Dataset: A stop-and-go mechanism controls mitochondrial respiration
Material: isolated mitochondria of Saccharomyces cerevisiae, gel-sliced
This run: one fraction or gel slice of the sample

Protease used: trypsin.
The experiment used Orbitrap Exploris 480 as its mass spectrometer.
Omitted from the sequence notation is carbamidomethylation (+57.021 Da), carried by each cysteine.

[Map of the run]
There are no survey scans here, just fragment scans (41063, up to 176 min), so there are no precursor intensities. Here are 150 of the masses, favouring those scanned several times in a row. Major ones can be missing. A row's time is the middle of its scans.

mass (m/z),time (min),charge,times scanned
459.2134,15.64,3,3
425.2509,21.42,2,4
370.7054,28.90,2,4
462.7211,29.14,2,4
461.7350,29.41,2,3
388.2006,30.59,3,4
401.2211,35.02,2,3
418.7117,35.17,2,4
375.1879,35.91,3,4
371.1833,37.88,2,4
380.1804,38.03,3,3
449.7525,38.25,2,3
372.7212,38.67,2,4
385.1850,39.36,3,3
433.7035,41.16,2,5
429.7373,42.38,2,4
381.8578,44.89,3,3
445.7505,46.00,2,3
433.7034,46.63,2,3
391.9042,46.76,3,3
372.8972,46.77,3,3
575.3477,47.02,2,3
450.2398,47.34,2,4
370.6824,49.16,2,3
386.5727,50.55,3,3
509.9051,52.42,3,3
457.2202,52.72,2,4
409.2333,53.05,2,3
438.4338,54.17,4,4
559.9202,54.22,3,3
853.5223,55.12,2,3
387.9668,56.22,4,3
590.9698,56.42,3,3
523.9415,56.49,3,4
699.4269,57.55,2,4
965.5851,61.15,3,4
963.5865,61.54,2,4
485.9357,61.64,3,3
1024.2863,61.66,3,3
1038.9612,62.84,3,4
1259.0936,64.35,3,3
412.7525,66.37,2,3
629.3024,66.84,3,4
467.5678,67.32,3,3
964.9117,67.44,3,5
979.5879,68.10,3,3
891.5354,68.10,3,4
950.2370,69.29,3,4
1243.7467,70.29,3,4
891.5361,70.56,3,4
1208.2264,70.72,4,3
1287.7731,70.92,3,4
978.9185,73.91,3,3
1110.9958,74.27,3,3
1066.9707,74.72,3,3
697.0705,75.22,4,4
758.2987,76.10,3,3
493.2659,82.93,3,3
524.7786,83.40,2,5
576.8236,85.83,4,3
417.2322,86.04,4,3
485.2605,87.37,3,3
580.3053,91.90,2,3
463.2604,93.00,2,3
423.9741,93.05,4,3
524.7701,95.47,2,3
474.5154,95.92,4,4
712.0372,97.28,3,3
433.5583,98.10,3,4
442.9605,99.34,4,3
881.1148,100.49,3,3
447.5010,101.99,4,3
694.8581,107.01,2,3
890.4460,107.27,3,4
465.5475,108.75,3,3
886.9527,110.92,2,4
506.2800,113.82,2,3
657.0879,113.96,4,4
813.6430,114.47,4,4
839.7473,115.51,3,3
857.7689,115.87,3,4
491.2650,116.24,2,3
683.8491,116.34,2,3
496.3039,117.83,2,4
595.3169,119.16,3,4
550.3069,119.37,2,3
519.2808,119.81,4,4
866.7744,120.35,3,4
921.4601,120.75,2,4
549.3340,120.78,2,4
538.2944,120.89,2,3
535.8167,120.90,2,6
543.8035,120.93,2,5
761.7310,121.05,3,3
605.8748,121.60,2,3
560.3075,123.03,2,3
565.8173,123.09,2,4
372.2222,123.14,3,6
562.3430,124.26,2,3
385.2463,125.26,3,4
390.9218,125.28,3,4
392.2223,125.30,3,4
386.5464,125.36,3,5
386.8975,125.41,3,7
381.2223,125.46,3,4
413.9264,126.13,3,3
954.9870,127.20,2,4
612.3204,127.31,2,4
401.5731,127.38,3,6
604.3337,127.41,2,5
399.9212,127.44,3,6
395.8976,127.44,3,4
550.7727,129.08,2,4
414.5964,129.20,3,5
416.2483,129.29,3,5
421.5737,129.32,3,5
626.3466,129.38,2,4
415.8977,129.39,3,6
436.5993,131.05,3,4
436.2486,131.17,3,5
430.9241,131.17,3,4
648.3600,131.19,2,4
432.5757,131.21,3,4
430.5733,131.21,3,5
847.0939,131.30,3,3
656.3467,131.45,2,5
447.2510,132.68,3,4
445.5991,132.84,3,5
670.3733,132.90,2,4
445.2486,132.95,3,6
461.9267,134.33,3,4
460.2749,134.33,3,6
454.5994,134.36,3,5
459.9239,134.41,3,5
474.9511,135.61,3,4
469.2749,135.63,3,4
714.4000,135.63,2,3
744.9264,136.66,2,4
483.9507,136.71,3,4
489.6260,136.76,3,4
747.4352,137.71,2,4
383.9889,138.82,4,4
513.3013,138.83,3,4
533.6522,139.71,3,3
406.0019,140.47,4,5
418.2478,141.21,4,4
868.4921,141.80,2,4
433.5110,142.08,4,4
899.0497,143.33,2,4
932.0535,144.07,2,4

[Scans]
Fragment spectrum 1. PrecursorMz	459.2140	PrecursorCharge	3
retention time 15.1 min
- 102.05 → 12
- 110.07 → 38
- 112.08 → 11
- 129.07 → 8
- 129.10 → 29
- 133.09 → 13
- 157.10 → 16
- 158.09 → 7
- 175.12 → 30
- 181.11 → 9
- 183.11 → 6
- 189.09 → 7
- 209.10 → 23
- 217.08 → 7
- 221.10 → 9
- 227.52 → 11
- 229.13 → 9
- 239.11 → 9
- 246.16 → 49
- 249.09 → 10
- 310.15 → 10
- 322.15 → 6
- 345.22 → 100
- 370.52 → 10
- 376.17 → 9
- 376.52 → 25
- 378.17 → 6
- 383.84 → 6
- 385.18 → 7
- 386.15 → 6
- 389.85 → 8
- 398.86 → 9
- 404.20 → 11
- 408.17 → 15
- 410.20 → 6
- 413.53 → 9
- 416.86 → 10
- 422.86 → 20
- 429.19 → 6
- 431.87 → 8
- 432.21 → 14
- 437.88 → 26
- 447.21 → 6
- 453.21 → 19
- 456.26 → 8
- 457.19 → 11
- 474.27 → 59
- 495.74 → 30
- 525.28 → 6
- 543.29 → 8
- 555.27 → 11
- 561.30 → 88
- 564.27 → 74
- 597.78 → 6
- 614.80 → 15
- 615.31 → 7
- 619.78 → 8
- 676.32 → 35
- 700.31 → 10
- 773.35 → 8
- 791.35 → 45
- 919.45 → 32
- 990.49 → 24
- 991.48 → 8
Match: M(ox)THAKDDSEVAR (confidence 0.99)
Peak labels:
102.05	Imm-E
110.07	Imm-H
158.09	y1-NH3+
175.12	y1+
181.11	internal HA-CO
189.09	internal SE-CO
209.10	internal HA
217.08	internal SE
221.10	internal TH-H2O
229.13	y2-NH3+
239.11	internal TH
246.16	y2+
249.09	b2+
310.15	internal THA
322.15	b3-CH4SO+
345.22	y3+
376.52	y10+++
386.15	b3+
408.17	b7++
410.20	y11+++
429.19	a4+
437.88	p-CH4SO+++
453.21	p-H2O+++
456.26	y4-H2O+
457.19	b4+
474.27	y4+
495.74	y9++
543.29	y5-H2O+
555.27	y10-H2O++
561.30	y5+
564.27	y10++
614.80	y11++
676.32	y6+
700.31	b6+
773.35	y7-H2O+
791.35	y7+
919.45	y8+
990.49	y9+

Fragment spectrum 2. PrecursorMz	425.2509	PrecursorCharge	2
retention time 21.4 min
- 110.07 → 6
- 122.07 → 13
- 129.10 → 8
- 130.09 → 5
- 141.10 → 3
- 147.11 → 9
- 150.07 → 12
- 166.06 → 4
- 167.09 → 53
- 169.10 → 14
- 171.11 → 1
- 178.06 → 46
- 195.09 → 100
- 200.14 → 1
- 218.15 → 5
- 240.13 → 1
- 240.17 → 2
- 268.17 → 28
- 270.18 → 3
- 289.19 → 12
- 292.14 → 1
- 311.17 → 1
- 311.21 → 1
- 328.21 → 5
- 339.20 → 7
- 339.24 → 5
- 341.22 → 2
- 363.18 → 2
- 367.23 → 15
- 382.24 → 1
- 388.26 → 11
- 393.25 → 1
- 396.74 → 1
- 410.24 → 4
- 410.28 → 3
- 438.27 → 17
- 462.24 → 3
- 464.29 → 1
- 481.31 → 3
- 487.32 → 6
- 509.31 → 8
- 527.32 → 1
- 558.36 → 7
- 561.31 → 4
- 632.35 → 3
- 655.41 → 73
Match: GHPAVVAAK (confidence 0.99)
Peak labels:
110.07	Imm-H
129.10	y1-H2O+
130.09	y1-NH3+
141.10	internal PA-CO
147.11	y1+
167.09	a2+
169.10	internal PA
171.11	internal AV
195.09	b2+
200.14	y2-H2O+
218.15	y2+
268.17	internal PAV
270.18	internal AVV
289.19	y3+
292.14	b3+
328.21	y7++
341.22	internal AVVA
363.18	b4+
367.23	internal PAVV
388.26	y4+
396.74	y8++
438.27	internal PAVVA
462.24	b5+
487.32	y5+
509.31	internal PAVVAA
558.36	y6+
561.31	b6+
632.35	b7+
655.41	y7+

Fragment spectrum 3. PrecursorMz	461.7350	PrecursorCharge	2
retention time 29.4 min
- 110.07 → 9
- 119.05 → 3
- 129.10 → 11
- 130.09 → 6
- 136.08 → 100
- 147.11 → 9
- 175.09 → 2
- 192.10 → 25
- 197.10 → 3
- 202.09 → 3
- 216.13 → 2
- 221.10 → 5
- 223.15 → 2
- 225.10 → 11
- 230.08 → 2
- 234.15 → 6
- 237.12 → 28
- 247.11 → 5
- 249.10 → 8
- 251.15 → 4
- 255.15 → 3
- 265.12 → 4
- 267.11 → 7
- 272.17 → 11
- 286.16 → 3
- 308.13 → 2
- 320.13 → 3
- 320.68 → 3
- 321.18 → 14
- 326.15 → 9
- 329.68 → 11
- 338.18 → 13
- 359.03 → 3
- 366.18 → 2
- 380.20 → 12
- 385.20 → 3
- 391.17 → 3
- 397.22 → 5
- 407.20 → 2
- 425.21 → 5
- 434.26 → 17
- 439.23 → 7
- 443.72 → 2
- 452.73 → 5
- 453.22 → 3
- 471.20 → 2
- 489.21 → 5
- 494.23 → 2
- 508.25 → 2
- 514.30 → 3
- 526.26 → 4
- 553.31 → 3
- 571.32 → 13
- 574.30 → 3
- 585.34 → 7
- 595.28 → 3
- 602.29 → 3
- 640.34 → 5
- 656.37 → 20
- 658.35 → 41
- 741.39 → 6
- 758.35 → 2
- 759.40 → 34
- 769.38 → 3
Match: YTSHLSSK (confidence 0.99)
Peak labels:
110.07	Imm-H
129.10	y1-H2O+
130.09	y1-NH3+
136.08	Imm-Y
147.11	y1+
197.10	internal SH-CO
216.13	y2-H2O+
223.15	internal HL-CO
225.10	internal SH
234.15	y2+
237.12	a2+
247.11	b2-H2O+
251.15	internal HL
265.12	b2+
286.16	y5++
308.13	internal TSH-H2O
320.68	y6-H2O++
321.18	y3+
326.15	internal TSH
329.68	y6++
338.18	internal SHL
380.20	y7++
425.21	internal SHLS
434.26	y4+
439.23	internal TSHL
452.73	p-H2O++
453.22	p-NH3++
471.20	b4-H2O+
489.21	b4+
553.31	y5-H2O+
571.32	y5+
574.30	a5+
602.29	b5+
640.34	y6-H2O+
658.35	y6+
741.39	y7-H2O+
758.35	b7-H2O+
759.40	y7+

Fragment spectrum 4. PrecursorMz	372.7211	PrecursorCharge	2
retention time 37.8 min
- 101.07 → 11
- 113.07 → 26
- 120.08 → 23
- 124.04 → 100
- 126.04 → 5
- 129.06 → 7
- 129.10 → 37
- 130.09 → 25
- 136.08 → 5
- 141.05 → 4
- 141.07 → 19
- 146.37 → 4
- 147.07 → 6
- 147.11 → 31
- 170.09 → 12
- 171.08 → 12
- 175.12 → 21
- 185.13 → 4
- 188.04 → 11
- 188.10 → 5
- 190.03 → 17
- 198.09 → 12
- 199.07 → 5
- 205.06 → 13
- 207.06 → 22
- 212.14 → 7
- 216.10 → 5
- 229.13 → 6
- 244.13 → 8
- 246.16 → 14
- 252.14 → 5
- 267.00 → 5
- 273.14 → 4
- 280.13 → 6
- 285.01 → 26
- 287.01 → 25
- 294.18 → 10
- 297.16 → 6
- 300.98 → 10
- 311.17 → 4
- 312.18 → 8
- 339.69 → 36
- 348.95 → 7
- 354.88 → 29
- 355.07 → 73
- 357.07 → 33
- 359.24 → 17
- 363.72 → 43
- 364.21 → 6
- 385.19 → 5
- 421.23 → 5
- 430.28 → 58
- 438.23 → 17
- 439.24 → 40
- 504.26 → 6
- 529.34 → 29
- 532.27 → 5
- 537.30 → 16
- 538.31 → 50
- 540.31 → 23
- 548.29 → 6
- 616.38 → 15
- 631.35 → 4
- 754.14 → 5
Match: QSVALAR (confidence 0.99)
Peak labels:
101.07	a1+
175.12	y1+
188.10	a2+
198.09	b2-H2O+
199.07	b2-NH3+
216.10	b2+
229.13	y2-NH3+
246.16	y2+
297.16	b3-H2O+
359.24	y3+
363.72	p-H2O++
364.21	p-NH3++
430.28	y4+
529.34	y5+
616.38	y6+

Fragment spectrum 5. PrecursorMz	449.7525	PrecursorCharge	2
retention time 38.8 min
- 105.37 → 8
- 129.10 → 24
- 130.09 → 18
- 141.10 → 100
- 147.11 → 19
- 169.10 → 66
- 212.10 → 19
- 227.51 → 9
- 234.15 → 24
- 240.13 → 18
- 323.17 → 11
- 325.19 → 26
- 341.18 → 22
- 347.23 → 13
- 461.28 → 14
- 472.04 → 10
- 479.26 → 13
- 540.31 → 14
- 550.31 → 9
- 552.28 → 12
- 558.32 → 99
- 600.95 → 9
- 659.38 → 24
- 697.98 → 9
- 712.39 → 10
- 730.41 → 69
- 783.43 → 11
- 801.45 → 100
Match: PAATPNLSK (confidence 0.99)
Peak labels:
129.10	y1-H2O+
130.09	y1-NH3+
141.10	a2+
147.11	y1+
169.10	b2+
212.10	internal PN
234.15	y2+
240.13	b3+
323.17	b4-H2O+
325.19	internal PNL
341.18	b4+
347.23	y3+
461.28	y4+
540.31	y5-H2O+
552.28	b6+
558.32	y5+
659.38	y6+
712.39	y7-H2O+
730.41	y7+
783.43	y8-H2O+
801.45	y8+

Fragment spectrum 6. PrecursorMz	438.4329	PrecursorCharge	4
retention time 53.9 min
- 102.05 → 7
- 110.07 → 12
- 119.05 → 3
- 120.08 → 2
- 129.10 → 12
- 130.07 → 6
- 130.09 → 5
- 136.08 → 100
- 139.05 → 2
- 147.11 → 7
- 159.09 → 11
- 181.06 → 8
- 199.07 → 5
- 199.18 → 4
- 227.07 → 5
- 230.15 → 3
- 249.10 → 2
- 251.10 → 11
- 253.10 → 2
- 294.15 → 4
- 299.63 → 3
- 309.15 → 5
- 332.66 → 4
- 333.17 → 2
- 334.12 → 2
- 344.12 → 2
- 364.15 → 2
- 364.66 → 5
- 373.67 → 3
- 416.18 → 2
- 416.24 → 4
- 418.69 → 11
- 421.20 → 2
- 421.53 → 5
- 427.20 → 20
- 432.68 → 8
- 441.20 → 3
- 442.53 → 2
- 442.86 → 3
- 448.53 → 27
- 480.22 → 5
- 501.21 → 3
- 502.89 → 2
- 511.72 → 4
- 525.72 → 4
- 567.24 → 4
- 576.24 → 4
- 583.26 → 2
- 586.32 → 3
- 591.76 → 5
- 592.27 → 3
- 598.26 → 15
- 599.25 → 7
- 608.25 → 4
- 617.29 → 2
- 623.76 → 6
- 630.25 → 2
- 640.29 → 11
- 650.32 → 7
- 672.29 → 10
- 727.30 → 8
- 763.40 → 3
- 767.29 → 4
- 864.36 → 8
Match: EDYPNRDDEHWM(ox)K (confidence 0.99)
Peak labels:
102.05	a1+
110.07	Imm-H
129.10	y1-H2O+
130.09	y1-NH3+
136.08	Imm-Y
147.11	y1+
159.09	Imm-W
227.07	b2-H2O+
230.15	y2-CH4SO+
294.15	y2+
309.15	y4++
334.12	internal WM(ox)
364.66	y5-H2O++
373.67	y5++
416.18	y9+++
448.53	y10+++
480.22	y3+
501.21	internal NRDD
502.89	y11+++
591.76	y9-CH4SO++
598.26	internal PNRDD
617.29	y4+
623.76	y9++
640.29	y10-CH4SO++
672.29	y10++
727.30	internal PNRDDE

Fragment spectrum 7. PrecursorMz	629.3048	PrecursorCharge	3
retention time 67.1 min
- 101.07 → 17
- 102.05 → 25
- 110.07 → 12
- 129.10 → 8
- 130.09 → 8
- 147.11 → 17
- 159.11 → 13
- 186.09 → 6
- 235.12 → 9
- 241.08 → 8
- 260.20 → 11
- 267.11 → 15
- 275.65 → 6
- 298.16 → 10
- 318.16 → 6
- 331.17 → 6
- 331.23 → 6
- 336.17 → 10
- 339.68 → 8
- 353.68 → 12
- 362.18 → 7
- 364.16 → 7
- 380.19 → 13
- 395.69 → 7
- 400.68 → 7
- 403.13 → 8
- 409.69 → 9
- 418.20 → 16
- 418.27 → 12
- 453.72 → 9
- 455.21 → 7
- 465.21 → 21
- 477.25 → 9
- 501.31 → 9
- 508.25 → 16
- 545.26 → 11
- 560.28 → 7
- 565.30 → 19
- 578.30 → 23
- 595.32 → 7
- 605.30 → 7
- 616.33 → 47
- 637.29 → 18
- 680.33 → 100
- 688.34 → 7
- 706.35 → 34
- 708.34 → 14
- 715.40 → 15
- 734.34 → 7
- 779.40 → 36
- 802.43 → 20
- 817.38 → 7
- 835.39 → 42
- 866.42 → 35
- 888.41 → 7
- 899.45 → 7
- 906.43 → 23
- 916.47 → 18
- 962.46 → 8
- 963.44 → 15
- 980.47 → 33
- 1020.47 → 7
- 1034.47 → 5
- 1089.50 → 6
Match: TPHEIQEANSVDM(ox)SALK (confidence 0.99)
Peak labels:
101.07	Imm-Q
102.05	Imm-E
110.07	Imm-H
129.10	y1-H2O+
130.09	y1-NH3+
147.11	y1+
186.09	internal AN
235.12	internal PH
260.20	y2+
267.11	internal HE
318.16	b3-H2O+
331.23	y3+
336.17	b3+
353.68	b6++
362.18	internal HEI-H2O
364.16	internal PHE
380.19	internal HEI
409.69	b7-NH3++
418.20	b7++
418.27	y4+
453.72	b8++
465.21	b4+
477.25	internal PHEI
508.25	internal HEIQ
545.26	b10-H2O++
560.28	b5-H2O+
565.30	y5+
578.30	b5+
605.30	internal PHEIQ
616.33	y6-CH4SO+
680.33	y6+
688.34	b6-H2O+
706.35	b6+
715.40	y7-CH4SO+
734.34	internal PHEIQE
779.40	y7+
802.43	y8-CH4SO+
817.38	b7-H2O+
835.39	b7+
866.42	y8+
888.41	b8-H2O+
906.43	b8+
916.47	y9-CH4SO+
962.46	y9-H2O+
963.44	y9-NH3+
980.47	y9+
1020.47	b9+
1034.47	y10-NH3+
1089.50	b10-H2O+

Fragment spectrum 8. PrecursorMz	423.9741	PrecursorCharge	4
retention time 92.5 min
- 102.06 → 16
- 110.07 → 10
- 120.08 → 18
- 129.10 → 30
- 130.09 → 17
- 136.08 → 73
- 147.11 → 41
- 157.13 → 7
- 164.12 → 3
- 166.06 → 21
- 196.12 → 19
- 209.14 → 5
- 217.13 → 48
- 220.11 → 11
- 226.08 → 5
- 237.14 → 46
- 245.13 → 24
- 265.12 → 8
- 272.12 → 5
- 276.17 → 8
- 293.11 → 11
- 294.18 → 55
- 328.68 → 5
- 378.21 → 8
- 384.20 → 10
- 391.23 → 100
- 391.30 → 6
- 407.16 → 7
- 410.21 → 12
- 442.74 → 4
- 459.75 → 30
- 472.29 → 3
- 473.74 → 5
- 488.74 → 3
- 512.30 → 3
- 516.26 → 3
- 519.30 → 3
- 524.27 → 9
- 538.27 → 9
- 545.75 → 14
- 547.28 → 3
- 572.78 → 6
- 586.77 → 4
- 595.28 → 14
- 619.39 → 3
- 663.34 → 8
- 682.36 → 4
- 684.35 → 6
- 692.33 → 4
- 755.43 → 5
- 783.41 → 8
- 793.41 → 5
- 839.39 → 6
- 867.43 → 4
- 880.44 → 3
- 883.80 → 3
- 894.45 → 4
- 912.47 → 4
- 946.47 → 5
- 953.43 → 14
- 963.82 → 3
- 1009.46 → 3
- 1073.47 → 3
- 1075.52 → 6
Match: VHFKDGVYENIPFK (confidence 0.99)
Peak labels:
102.06	Imm-E
110.07	Imm-H
120.08	Imm-F
129.10	y1-H2O+
130.09	y1-NH3+
136.08	Imm-Y
147.11	y1+
196.12	y3++
209.14	a2+
217.13	internal PF-CO
237.14	b2+
245.13	internal PF
265.12	internal YE-CO
272.12	internal DGV
276.17	y2-H2O+
293.11	internal YE
294.18	y2+
384.20	b3+
391.23	y3+
407.16	internal YEN
512.30	b4+
516.26	b13+++
538.27	b9++
586.77	b10-NH3++
595.28	b10++
684.35	b6+
783.41	b7+
946.47	b8+
1075.52	b9+

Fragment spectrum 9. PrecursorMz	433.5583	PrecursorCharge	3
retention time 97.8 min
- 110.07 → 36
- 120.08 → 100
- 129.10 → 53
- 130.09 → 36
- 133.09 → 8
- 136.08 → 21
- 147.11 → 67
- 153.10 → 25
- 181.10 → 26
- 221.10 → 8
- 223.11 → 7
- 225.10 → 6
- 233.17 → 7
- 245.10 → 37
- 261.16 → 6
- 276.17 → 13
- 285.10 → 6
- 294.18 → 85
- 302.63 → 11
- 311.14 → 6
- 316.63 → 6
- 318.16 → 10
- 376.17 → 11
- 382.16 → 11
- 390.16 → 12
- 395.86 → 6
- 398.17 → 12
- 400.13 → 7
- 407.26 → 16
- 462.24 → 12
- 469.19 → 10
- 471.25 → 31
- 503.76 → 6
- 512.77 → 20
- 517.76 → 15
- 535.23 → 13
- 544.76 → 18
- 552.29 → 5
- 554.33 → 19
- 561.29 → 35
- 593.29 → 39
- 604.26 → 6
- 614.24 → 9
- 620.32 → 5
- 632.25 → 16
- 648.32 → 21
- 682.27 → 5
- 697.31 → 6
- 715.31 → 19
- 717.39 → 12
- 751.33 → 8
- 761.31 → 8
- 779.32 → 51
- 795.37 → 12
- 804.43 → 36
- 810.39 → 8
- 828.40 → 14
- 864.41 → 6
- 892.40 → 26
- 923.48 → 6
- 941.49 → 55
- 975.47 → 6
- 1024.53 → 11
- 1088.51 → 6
Match: IPM(ox)HSYFIFK (confidence 0.99)
Peak labels:
110.07	Imm-H
120.08	Imm-F
129.10	y1-H2O+
130.09	y1-NH3+
136.08	Imm-Y
147.11	y1+
225.10	internal HS
233.17	internal FI-CO
245.10	internal PM(ox)
261.16	internal FI
276.17	y2-H2O+
285.10	internal M(ox)H
294.18	y2+
311.14	internal YF
382.16	internal PM(ox)H
398.17	internal SYF
407.26	y3+
462.24	y7-H2O++
469.19	internal PM(ox)HS
471.25	y7++
512.77	y8-CH4SO++
535.23	internal HSYF
544.76	y8++
554.33	y4+
561.29	y9-CH4SO++
593.29	y9++
632.25	internal PM(ox)HSY
717.39	y5+
779.32	internal PM(ox)HSYF
804.43	y6+
828.40	b7-CH4SO+
864.41	a7+
892.40	b7+
923.48	y7-H2O+
941.49	y7+
1024.53	y8-CH4SO+

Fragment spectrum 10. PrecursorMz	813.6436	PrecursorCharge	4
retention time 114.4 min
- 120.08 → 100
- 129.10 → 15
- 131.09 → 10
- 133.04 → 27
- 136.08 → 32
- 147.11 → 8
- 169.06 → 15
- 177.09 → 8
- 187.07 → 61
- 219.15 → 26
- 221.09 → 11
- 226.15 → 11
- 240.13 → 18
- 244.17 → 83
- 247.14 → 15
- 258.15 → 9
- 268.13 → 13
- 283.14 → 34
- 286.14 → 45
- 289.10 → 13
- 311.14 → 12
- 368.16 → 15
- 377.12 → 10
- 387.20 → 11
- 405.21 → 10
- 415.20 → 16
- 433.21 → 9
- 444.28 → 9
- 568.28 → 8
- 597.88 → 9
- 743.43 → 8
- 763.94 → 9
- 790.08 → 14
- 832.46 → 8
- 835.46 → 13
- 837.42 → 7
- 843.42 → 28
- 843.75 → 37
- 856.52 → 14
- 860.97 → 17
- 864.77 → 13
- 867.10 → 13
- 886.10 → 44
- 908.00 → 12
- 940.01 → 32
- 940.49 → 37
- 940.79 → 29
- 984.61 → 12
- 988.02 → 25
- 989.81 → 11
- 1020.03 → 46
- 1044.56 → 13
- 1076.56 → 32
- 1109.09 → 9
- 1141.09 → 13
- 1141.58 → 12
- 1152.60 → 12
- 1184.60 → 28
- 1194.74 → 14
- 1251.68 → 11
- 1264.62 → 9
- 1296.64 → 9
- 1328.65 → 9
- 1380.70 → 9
Match: EGVFYGACSELCGTGHANM(ox)PIKIEAVSLPK (confidence 0.99)
Peak labels:
120.08	Imm-F
129.10	y1-H2O+
133.04	Imm-C(cam)
136.08	Imm-Y
147.11	y1+
169.06	b2-H2O+
187.07	b2+
219.15	internal VF-CO
221.09	internal YG
226.15	y2-H2O+
244.17	y2+
247.14	internal VF
258.15	a3+
268.13	b3-H2O+
283.14	internal FY-CO
286.14	b3+
289.10	internal GAC
311.14	internal FY
368.16	internal FYG
377.12	internal CSE
405.21	a4+
415.20	b4-H2O+
433.21	b4+
444.28	y4+
597.88	y11++
743.43	y7+
763.94	y14++
790.08	y22+++
832.46	y15++
843.42	y23+++
856.52	y8+
860.97	y16++
867.10	y24+++
886.10	y25+++
940.01	y18++
984.61	y9+
988.02	y19-CH4SO++
1020.03	y19++
1076.56	y20++
1109.09	y21-CH4SO++
1141.09	y21++
1152.60	y22-CH4SO++
1184.60	y22++
1194.74	y11+
1264.62	y23++
1296.64	y25-CH4SO++
1328.65	y25++

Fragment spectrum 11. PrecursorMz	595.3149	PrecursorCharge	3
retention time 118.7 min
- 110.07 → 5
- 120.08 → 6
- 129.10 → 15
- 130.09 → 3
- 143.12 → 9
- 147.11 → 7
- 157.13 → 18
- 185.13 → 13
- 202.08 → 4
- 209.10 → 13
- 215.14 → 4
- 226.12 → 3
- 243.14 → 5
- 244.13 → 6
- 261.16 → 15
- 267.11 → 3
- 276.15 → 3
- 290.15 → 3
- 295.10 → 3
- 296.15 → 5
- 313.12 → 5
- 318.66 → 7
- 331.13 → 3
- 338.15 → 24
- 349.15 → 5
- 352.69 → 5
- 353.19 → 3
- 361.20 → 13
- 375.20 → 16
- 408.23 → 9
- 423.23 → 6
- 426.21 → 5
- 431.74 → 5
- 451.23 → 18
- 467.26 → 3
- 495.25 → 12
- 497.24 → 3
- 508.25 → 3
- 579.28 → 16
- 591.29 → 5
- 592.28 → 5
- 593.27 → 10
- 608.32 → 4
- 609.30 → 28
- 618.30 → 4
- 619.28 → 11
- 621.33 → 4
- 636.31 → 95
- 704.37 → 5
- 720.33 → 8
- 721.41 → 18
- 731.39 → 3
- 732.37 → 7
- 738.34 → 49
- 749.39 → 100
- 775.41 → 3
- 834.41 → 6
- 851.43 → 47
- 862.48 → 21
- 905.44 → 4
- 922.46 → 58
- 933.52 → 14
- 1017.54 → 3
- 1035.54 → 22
Match: AHEIQGIIALENSFNK (confidence 0.99)
Peak labels:
110.07	Imm-H
120.08	Imm-F
129.10	y1-H2O+
130.09	y1-NH3+
147.11	y1+
157.13	internal IA-CO
185.13	internal IA
202.08	internal NS
209.10	b2+
226.12	b4++
244.13	y2-NH3+
261.16	y2+
267.11	internal HE
290.15	b5++
296.15	y5-H2O++
318.66	b6++
338.15	b3+
349.15	internal NSF
375.20	b7++
408.23	y3+
423.23	a4+
426.21	y7++
431.74	b8++
451.23	b4+
467.26	b9++
495.25	y4+
508.25	internal HEIQ
579.28	b5+
591.29	y5-H2O+
608.32	a6+
609.30	y5+
618.30	b6-H2O+
619.28	b6-NH3+
636.31	b6+
720.33	y6-H2O+
731.39	b7-H2O+
732.37	b7-NH3+
738.34	y6+
749.39	b7+
851.43	y7+
862.48	b8+
905.44	y8-NH3+
922.46	y8+
933.52	b9+
1017.54	y9-H2O+
1035.54	y9+

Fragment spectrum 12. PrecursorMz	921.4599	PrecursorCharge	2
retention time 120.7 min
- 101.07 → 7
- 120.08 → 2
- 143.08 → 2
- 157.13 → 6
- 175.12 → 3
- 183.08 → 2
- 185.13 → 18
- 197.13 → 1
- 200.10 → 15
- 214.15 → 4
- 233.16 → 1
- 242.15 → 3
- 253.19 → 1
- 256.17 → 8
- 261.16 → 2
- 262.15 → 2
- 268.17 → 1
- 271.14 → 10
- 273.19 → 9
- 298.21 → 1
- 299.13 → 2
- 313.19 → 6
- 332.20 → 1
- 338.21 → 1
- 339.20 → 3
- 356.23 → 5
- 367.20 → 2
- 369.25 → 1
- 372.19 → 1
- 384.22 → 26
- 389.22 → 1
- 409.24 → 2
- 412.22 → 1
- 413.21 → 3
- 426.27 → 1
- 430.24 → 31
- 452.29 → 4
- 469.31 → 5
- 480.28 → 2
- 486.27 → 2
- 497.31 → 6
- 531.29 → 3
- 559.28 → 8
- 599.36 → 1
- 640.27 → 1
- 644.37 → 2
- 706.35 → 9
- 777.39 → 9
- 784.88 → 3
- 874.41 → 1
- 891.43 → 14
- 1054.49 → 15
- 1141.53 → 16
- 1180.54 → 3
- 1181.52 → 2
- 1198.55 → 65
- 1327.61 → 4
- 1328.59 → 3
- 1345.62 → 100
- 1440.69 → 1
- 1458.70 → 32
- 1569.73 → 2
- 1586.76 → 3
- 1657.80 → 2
Match: LAAQIFGSYNAFEPASR (confidence 0.99)
Peak labels:
101.07	Imm-Q
120.08	Imm-F
143.08	internal AA
157.13	a2+
175.12	y1+
185.13	b2+
200.10	internal AQ
214.15	internal QI-CO
233.16	internal IF-CO
242.15	internal QI
256.17	b3+
261.16	internal IF
262.15	y2+
271.14	internal AAQ
313.19	internal AQI
356.23	a4+
367.20	b4-NH3+
384.22	b4+
389.22	internal QIF
413.21	y4-NH3+
430.24	y4+
469.31	a5+
480.28	b5-NH3+
497.31	b5+
559.28	y5+
644.37	b6+
706.35	y6+
777.39	y7+
784.88	y14-H2O++
874.41	y8-NH3+
891.43	y8+
1054.49	y9+
1141.53	y10+
1180.54	y11-H2O+
1181.52	y11-NH3+
1198.55	y11+
1327.61	y12-H2O+
1328.59	y12-NH3+
1345.62	y12+
1440.69	y13-H2O+
1458.70	y13+
1569.73	y14-NH3+
1586.76	y14+
1657.80	y15+

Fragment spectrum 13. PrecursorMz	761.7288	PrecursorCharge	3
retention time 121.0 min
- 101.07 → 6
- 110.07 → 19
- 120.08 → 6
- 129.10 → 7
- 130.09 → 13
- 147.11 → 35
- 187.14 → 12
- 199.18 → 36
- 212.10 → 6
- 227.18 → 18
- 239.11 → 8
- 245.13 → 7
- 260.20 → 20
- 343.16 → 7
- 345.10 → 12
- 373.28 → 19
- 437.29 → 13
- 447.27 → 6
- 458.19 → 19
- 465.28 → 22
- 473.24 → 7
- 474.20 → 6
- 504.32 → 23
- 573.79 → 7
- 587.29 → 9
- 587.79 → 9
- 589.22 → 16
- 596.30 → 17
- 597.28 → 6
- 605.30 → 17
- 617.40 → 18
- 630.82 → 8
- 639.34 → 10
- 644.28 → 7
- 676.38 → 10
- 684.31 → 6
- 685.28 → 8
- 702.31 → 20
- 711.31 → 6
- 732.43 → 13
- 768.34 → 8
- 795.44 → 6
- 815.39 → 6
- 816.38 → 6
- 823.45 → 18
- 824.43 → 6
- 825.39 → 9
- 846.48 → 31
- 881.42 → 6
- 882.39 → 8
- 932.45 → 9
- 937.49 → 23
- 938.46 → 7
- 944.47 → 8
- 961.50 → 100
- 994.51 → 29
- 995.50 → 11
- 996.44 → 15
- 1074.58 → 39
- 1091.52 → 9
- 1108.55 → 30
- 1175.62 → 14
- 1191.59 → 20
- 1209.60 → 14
Match: IITHPNFNGNTLDNDIMLIK (confidence 0.99)
Peak labels:
110.07	Imm-H
120.08	Imm-F
129.10	y1-H2O+
130.09	y1-NH3+
147.11	y1+
187.14	y3++
199.18	a2+
212.10	internal PN
227.18	b2+
239.11	internal TH
245.13	internal IM
260.20	y2+
343.16	internal LDN
345.10	internal DND
373.28	y3+
437.29	a4+
447.27	b4-H2O+
458.19	internal LDND
465.28	b4+
474.20	internal NDIM
504.32	y4+
596.30	b11-H2O++
605.30	b11++
617.40	y5+
644.28	internal PNFNGN
676.38	b6+
732.43	y6+
823.45	b7+
825.39	b15-NH3++
846.48	y7+
881.42	b16-H2O++
937.49	b8+
944.47	y8-NH3+
961.50	y8+
994.51	b9+
1074.58	y9+
1091.52	b10-NH3+
1108.55	b10+
1191.59	b11-H2O+
1209.60	b11+

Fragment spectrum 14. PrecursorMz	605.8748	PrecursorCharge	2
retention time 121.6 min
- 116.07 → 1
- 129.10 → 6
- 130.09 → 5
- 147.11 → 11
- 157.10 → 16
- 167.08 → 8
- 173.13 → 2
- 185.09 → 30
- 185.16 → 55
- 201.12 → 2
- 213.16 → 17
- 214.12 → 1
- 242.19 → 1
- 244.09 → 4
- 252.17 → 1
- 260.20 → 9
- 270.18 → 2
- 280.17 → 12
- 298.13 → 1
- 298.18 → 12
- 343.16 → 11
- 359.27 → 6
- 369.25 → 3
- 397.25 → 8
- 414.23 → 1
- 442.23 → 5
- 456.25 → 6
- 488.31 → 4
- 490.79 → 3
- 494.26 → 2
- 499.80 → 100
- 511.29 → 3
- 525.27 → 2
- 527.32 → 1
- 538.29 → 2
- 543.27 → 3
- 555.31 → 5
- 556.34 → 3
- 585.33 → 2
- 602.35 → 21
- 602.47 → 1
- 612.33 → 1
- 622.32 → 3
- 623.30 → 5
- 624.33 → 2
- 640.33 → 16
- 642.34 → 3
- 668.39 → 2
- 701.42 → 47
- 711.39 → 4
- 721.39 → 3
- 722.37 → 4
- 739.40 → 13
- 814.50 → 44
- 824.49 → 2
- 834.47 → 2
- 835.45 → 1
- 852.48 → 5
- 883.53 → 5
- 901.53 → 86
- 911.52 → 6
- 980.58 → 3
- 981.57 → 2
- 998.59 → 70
Match: VLPSIVNEVLK (confidence 0.99)
Peak labels:
129.10	y1-H2O+
130.09	y1-NH3+
147.11	y1+
157.10	internal PS-CO
167.08	internal PS-H2O
173.13	internal SI-CO
185.09	internal PS
185.16	a2+
201.12	internal SI
213.16	b2+
214.12	internal VN
242.19	y2-H2O+
244.09	internal NE
260.20	y2+
280.17	internal LPS-H2O
298.18	internal LPS
343.16	internal VNE
359.27	y3+
369.25	a4+
397.25	b4+
414.23	internal SIVN
442.23	internal VNEV
456.25	internal IVNE
488.31	y4+
490.79	y9-H2O++
499.80	y9++
511.29	internal PSIVN
556.34	y10++
585.33	y5-NH3+
602.35	y5+
640.33	internal PSIVNE
701.42	y6+
814.50	y7+
824.49	a8+
834.47	b8-H2O+
835.45	b8-NH3+
852.48	b8+
883.53	y8-H2O+
901.53	y8+
980.58	y9-H2O+
981.57	y9-NH3+
998.59	y9+

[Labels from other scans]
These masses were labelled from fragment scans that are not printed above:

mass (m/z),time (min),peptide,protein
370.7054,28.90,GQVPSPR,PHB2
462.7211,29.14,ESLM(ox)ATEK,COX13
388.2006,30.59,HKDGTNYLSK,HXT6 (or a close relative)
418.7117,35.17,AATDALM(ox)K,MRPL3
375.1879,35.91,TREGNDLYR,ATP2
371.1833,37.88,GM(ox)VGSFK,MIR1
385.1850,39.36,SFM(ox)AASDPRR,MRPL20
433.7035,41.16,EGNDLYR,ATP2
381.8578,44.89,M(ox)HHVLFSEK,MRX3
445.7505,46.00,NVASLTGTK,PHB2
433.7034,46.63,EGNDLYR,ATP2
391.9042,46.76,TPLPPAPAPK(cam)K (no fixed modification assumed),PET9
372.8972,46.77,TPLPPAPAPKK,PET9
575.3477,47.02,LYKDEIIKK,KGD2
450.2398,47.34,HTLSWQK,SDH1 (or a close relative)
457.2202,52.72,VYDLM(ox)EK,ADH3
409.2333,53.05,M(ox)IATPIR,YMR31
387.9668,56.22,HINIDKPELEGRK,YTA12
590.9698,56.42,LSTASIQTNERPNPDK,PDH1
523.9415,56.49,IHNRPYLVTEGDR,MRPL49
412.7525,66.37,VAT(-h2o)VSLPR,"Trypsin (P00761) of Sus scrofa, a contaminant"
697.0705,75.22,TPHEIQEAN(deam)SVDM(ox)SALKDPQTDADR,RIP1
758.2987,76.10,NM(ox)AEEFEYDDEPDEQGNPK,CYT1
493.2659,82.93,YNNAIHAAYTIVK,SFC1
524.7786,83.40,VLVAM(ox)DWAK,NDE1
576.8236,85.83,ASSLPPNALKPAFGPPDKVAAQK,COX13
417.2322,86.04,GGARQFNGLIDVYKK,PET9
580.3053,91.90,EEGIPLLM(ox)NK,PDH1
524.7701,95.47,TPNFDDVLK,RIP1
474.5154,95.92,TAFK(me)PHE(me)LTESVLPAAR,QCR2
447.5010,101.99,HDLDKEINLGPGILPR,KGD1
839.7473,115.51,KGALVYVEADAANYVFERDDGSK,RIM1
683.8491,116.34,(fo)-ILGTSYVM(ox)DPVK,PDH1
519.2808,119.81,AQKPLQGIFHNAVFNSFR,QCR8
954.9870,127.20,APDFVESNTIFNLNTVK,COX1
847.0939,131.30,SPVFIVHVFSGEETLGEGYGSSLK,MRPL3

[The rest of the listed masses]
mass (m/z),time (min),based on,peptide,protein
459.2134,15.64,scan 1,M(ox)THAKDDSEVAR,NDE1
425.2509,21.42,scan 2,GHPAVVAAK,ODC1
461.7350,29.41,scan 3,YTSHLSSK,QCR10
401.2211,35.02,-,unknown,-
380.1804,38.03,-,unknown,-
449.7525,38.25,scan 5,PAATPNLSK,MRH1
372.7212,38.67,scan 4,QSVALAR,MGR1
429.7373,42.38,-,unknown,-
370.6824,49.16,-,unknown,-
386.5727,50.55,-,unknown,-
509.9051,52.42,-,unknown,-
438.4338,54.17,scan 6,EDYPNRDDEHWM(ox)K,SDH1
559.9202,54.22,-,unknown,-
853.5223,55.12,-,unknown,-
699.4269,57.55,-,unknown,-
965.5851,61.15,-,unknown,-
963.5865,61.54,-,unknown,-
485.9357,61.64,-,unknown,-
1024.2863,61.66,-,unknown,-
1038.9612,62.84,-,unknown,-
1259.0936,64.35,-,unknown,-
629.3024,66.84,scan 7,TPHEIQEANSVDM(ox)SALK,RIP1
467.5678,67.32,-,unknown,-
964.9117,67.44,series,"probably an ethoxylated polymer, one of a series 44.026 Da apart in neutral mass",-
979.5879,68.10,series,"probably an ethoxylated polymer, one of a series 44.026 Da apart in neutral mass",-
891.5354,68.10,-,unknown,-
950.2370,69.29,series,"probably an ethoxylated polymer, one of a series 44.026 Da apart in neutral mass",-
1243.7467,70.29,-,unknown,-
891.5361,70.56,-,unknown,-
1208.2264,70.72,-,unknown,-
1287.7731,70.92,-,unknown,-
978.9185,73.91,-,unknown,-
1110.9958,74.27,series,"probably an ethoxylated polymer, one of a series 44.026 Da apart in neutral mass",-
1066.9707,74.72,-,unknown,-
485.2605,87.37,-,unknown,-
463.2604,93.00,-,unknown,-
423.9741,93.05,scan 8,VHFKDGVYENIPFK,COX8
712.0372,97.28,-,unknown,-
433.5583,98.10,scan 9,IPM(ox)HSYFIFK,BI4 (or a close relative)
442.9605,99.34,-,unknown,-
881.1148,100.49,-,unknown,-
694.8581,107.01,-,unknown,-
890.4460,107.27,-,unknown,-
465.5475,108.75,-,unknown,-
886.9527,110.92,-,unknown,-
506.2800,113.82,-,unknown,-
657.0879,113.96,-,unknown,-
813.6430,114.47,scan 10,EGVFYGACSELCGTGHANM(ox)PIKIEAVSLPK,COX2
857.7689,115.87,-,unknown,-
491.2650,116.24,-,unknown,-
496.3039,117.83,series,"probably an ethoxylated polymer, one of a series 44.026 Da apart in neutral mass",-
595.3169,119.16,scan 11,AHEIQGIIALENSFNK,PDH1
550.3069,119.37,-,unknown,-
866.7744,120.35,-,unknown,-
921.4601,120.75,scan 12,LAAQIFGSYNAFEPASR,COR1
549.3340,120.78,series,"probably an ethoxylated polymer, one of a series 44.026 Da apart in neutral mass",-
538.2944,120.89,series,"probably an ethoxylated polymer, one of a series 44.026 Da apart in neutral mass",-
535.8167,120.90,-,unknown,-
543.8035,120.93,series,"probably an ethoxylated polymer, one of a series 44.026 Da apart in neutral mass",-
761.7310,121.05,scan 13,IITHPNFNGNTLDNDIMLIK,"Trypsin (P00761) of Sus scrofa, a contaminant"
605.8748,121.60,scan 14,VLPSIVNEVLK,PHB2
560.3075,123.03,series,"probably an ethoxylated polymer, one of a series 44.026 Da apart in neutral mass",-
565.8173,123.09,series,"probably an ethoxylated polymer, one of a series 44.026 Da apart in neutral mass",-
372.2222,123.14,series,"probably an ethoxylated polymer, one of a series 44.026 Da apart in neutral mass",-
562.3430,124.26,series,"probably an ethoxylated polymer, one of a series 44.026 Da apart in neutral mass",-
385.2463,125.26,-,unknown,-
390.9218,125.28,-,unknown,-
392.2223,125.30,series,"probably an ethoxylated polymer, one of a series 44.026 Da apart in neutral mass",-
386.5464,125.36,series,"probably an ethoxylated polymer, one of a series 44.026 Da apart in neutral mass",-
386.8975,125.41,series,"probably an ethoxylated polymer, one of a series 44.026 Da apart in neutral mass",-
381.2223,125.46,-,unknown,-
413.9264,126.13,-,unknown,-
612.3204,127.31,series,"probably an ethoxylated polymer, one of a series 44.026 Da apart in neutral mass",-
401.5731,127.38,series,"probably an ethoxylated polymer, one of a series 44.026 Da apart in neutral mass",-
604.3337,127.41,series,"probably an ethoxylated polymer, one of a series 44.026 Da apart in neutral mass",-
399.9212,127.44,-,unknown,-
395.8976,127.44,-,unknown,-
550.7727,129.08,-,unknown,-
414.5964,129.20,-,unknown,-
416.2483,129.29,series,"probably an ethoxylated polymer, one of a series 44.026 Da apart in neutral mass",-
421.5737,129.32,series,"probably an ethoxylated polymer, one of a series 44.026 Da apart in neutral mass",-
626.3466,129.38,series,"probably an ethoxylated polymer, one of a series 44.026 Da apart in neutral mass",-
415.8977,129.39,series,"probably an ethoxylated polymer, one of a series 44.026 Da apart in neutral mass",-
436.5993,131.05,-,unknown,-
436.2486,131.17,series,"probably an ethoxylated polymer, one of a series 44.026 Da apart in neutral mass",-
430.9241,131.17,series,"probably an ethoxylated polymer, one of a series 44.026 Da apart in neutral mass",-
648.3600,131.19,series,"probably an ethoxylated polymer, one of a series 44.026 Da apart in neutral mass",-
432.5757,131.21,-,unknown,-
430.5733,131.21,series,"probably an ethoxylated polymer, one of a series 44.026 Da apart in neutral mass",-
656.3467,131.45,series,"probably an ethoxylated polymer, one of a series 44.026 Da apart in neutral mass",-
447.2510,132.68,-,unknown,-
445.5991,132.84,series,"probably an ethoxylated polymer, one of a series 44.026 Da apart in neutral mass",-
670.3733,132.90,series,"probably an ethoxylated polymer, one of a series 44.026 Da apart in neutral mass",-
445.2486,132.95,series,"probably an ethoxylated polymer, one of a series 44.026 Da apart in neutral mass",-
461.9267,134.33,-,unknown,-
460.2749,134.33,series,"probably an ethoxylated polymer, one of a series 44.026 Da apart in neutral mass",-
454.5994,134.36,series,"probably an ethoxylated polymer, one of a series 44.026 Da apart in neutral mass",-
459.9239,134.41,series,"probably an ethoxylated polymer, one of a series 44.026 Da apart in neutral mass",-
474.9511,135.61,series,"probably an ethoxylated polymer, one of a series 44.026 Da apart in neutral mass",-
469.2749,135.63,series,"probably an ethoxylated polymer, one of a series 44.026 Da apart in neutral mass",-
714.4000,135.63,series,"probably an ethoxylated polymer, one of a series 44.026 Da apart in neutral mass",-
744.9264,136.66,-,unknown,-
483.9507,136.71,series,"probably an ethoxylated polymer, one of a series 44.026 Da apart in neutral mass",-
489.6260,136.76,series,"probably an ethoxylated polymer, one of a series 44.026 Da apart in neutral mass",-
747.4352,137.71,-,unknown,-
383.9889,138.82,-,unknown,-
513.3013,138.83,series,"probably an ethoxylated polymer, one of a series 44.026 Da apart in neutral mass",-
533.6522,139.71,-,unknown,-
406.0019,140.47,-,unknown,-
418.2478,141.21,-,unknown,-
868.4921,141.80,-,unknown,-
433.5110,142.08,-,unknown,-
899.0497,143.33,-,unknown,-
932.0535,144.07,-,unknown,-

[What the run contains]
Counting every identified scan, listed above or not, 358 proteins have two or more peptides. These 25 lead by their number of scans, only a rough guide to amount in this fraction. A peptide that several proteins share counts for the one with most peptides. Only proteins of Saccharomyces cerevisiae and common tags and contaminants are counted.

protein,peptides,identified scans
"ADP,ATP carrier protein 2 (PET9, P18239)",83,433
"Cytochrome b-c1 complex subunit 2, mitochondrial (QCR2, P07257)",87,366
"Dihydrolipoyllysine-residue succinyltransferase component of 2-oxoglutarate dehydrogenase complex, mitochondrial (KGD2, P19262)",71,299
"Probable 2-methylcitrate dehydratase (PDH1, Q12428)",69,293
"Cytochrome b-c1 complex subunit 1, mitochondrial (COR1, P07256)",72,251
"Cytochrome b-c1 complex subunit 7, mitochondrial (QCR7, P00128)",23,198
"2-oxoglutarate dehydrogenase, mitochondrial (KGD1, P20967)",57,160
"Cytochrome c1, heme protein, mitochondrial (CYT1, P07143)",28,158
"Mitochondrial inner membrane m-AAA protease component YTA12 (YTA12, P40341)",61,155
"External NADH-ubiquinone oxidoreductase 1, mitochondrial (NDE1, P40215)",47,146
"Cytochrome b-c1 complex subunit Rieske, mitochondrial (RIP1, P08067)",31,142
"ATP synthase subunit beta, mitochondrial (ATP2, P00830)",39,134
"Large ribosomal subunit protein mL44 (MRPL3, P36516)",38,134
"D-lactate dehydrogenase [cytochrome] 1, mitochondrial (DLD1, P32891)",52,133
"ATP synthase subunit alpha, mitochondrial (ATP1, P07251)",42,128
"Succinate/fumarate mitochondrial transporter (SFC1, P33303)",29,117
"Cytochrome c oxidase subunit 13, mitochondrial (COX13, P32799)",15,114
"Prohibitin-2 (PHB2, P50085)",35,111
"Mitochondrial phosphate carrier protein (MIR1, P23641)",34,97
"Alcohol dehydrogenase 3, mitochondrial (ADH3, P07246)",35,94
"Keratin, type II cytoskeletal 1 (KRT1, P04264, Homo sapiens), a common contaminant",44,90
"Prohibitin-1 (PHB1, P40961)",29,89
"Trypsin (P00761, Sus scrofa), a common contaminant",14,86
"Cytochrome c oxidase subunit 4, mitochondrial (COX4, P04037)",24,85
"Large ribosomal subunit protein mL58 (MRPL20, P22354)",20,75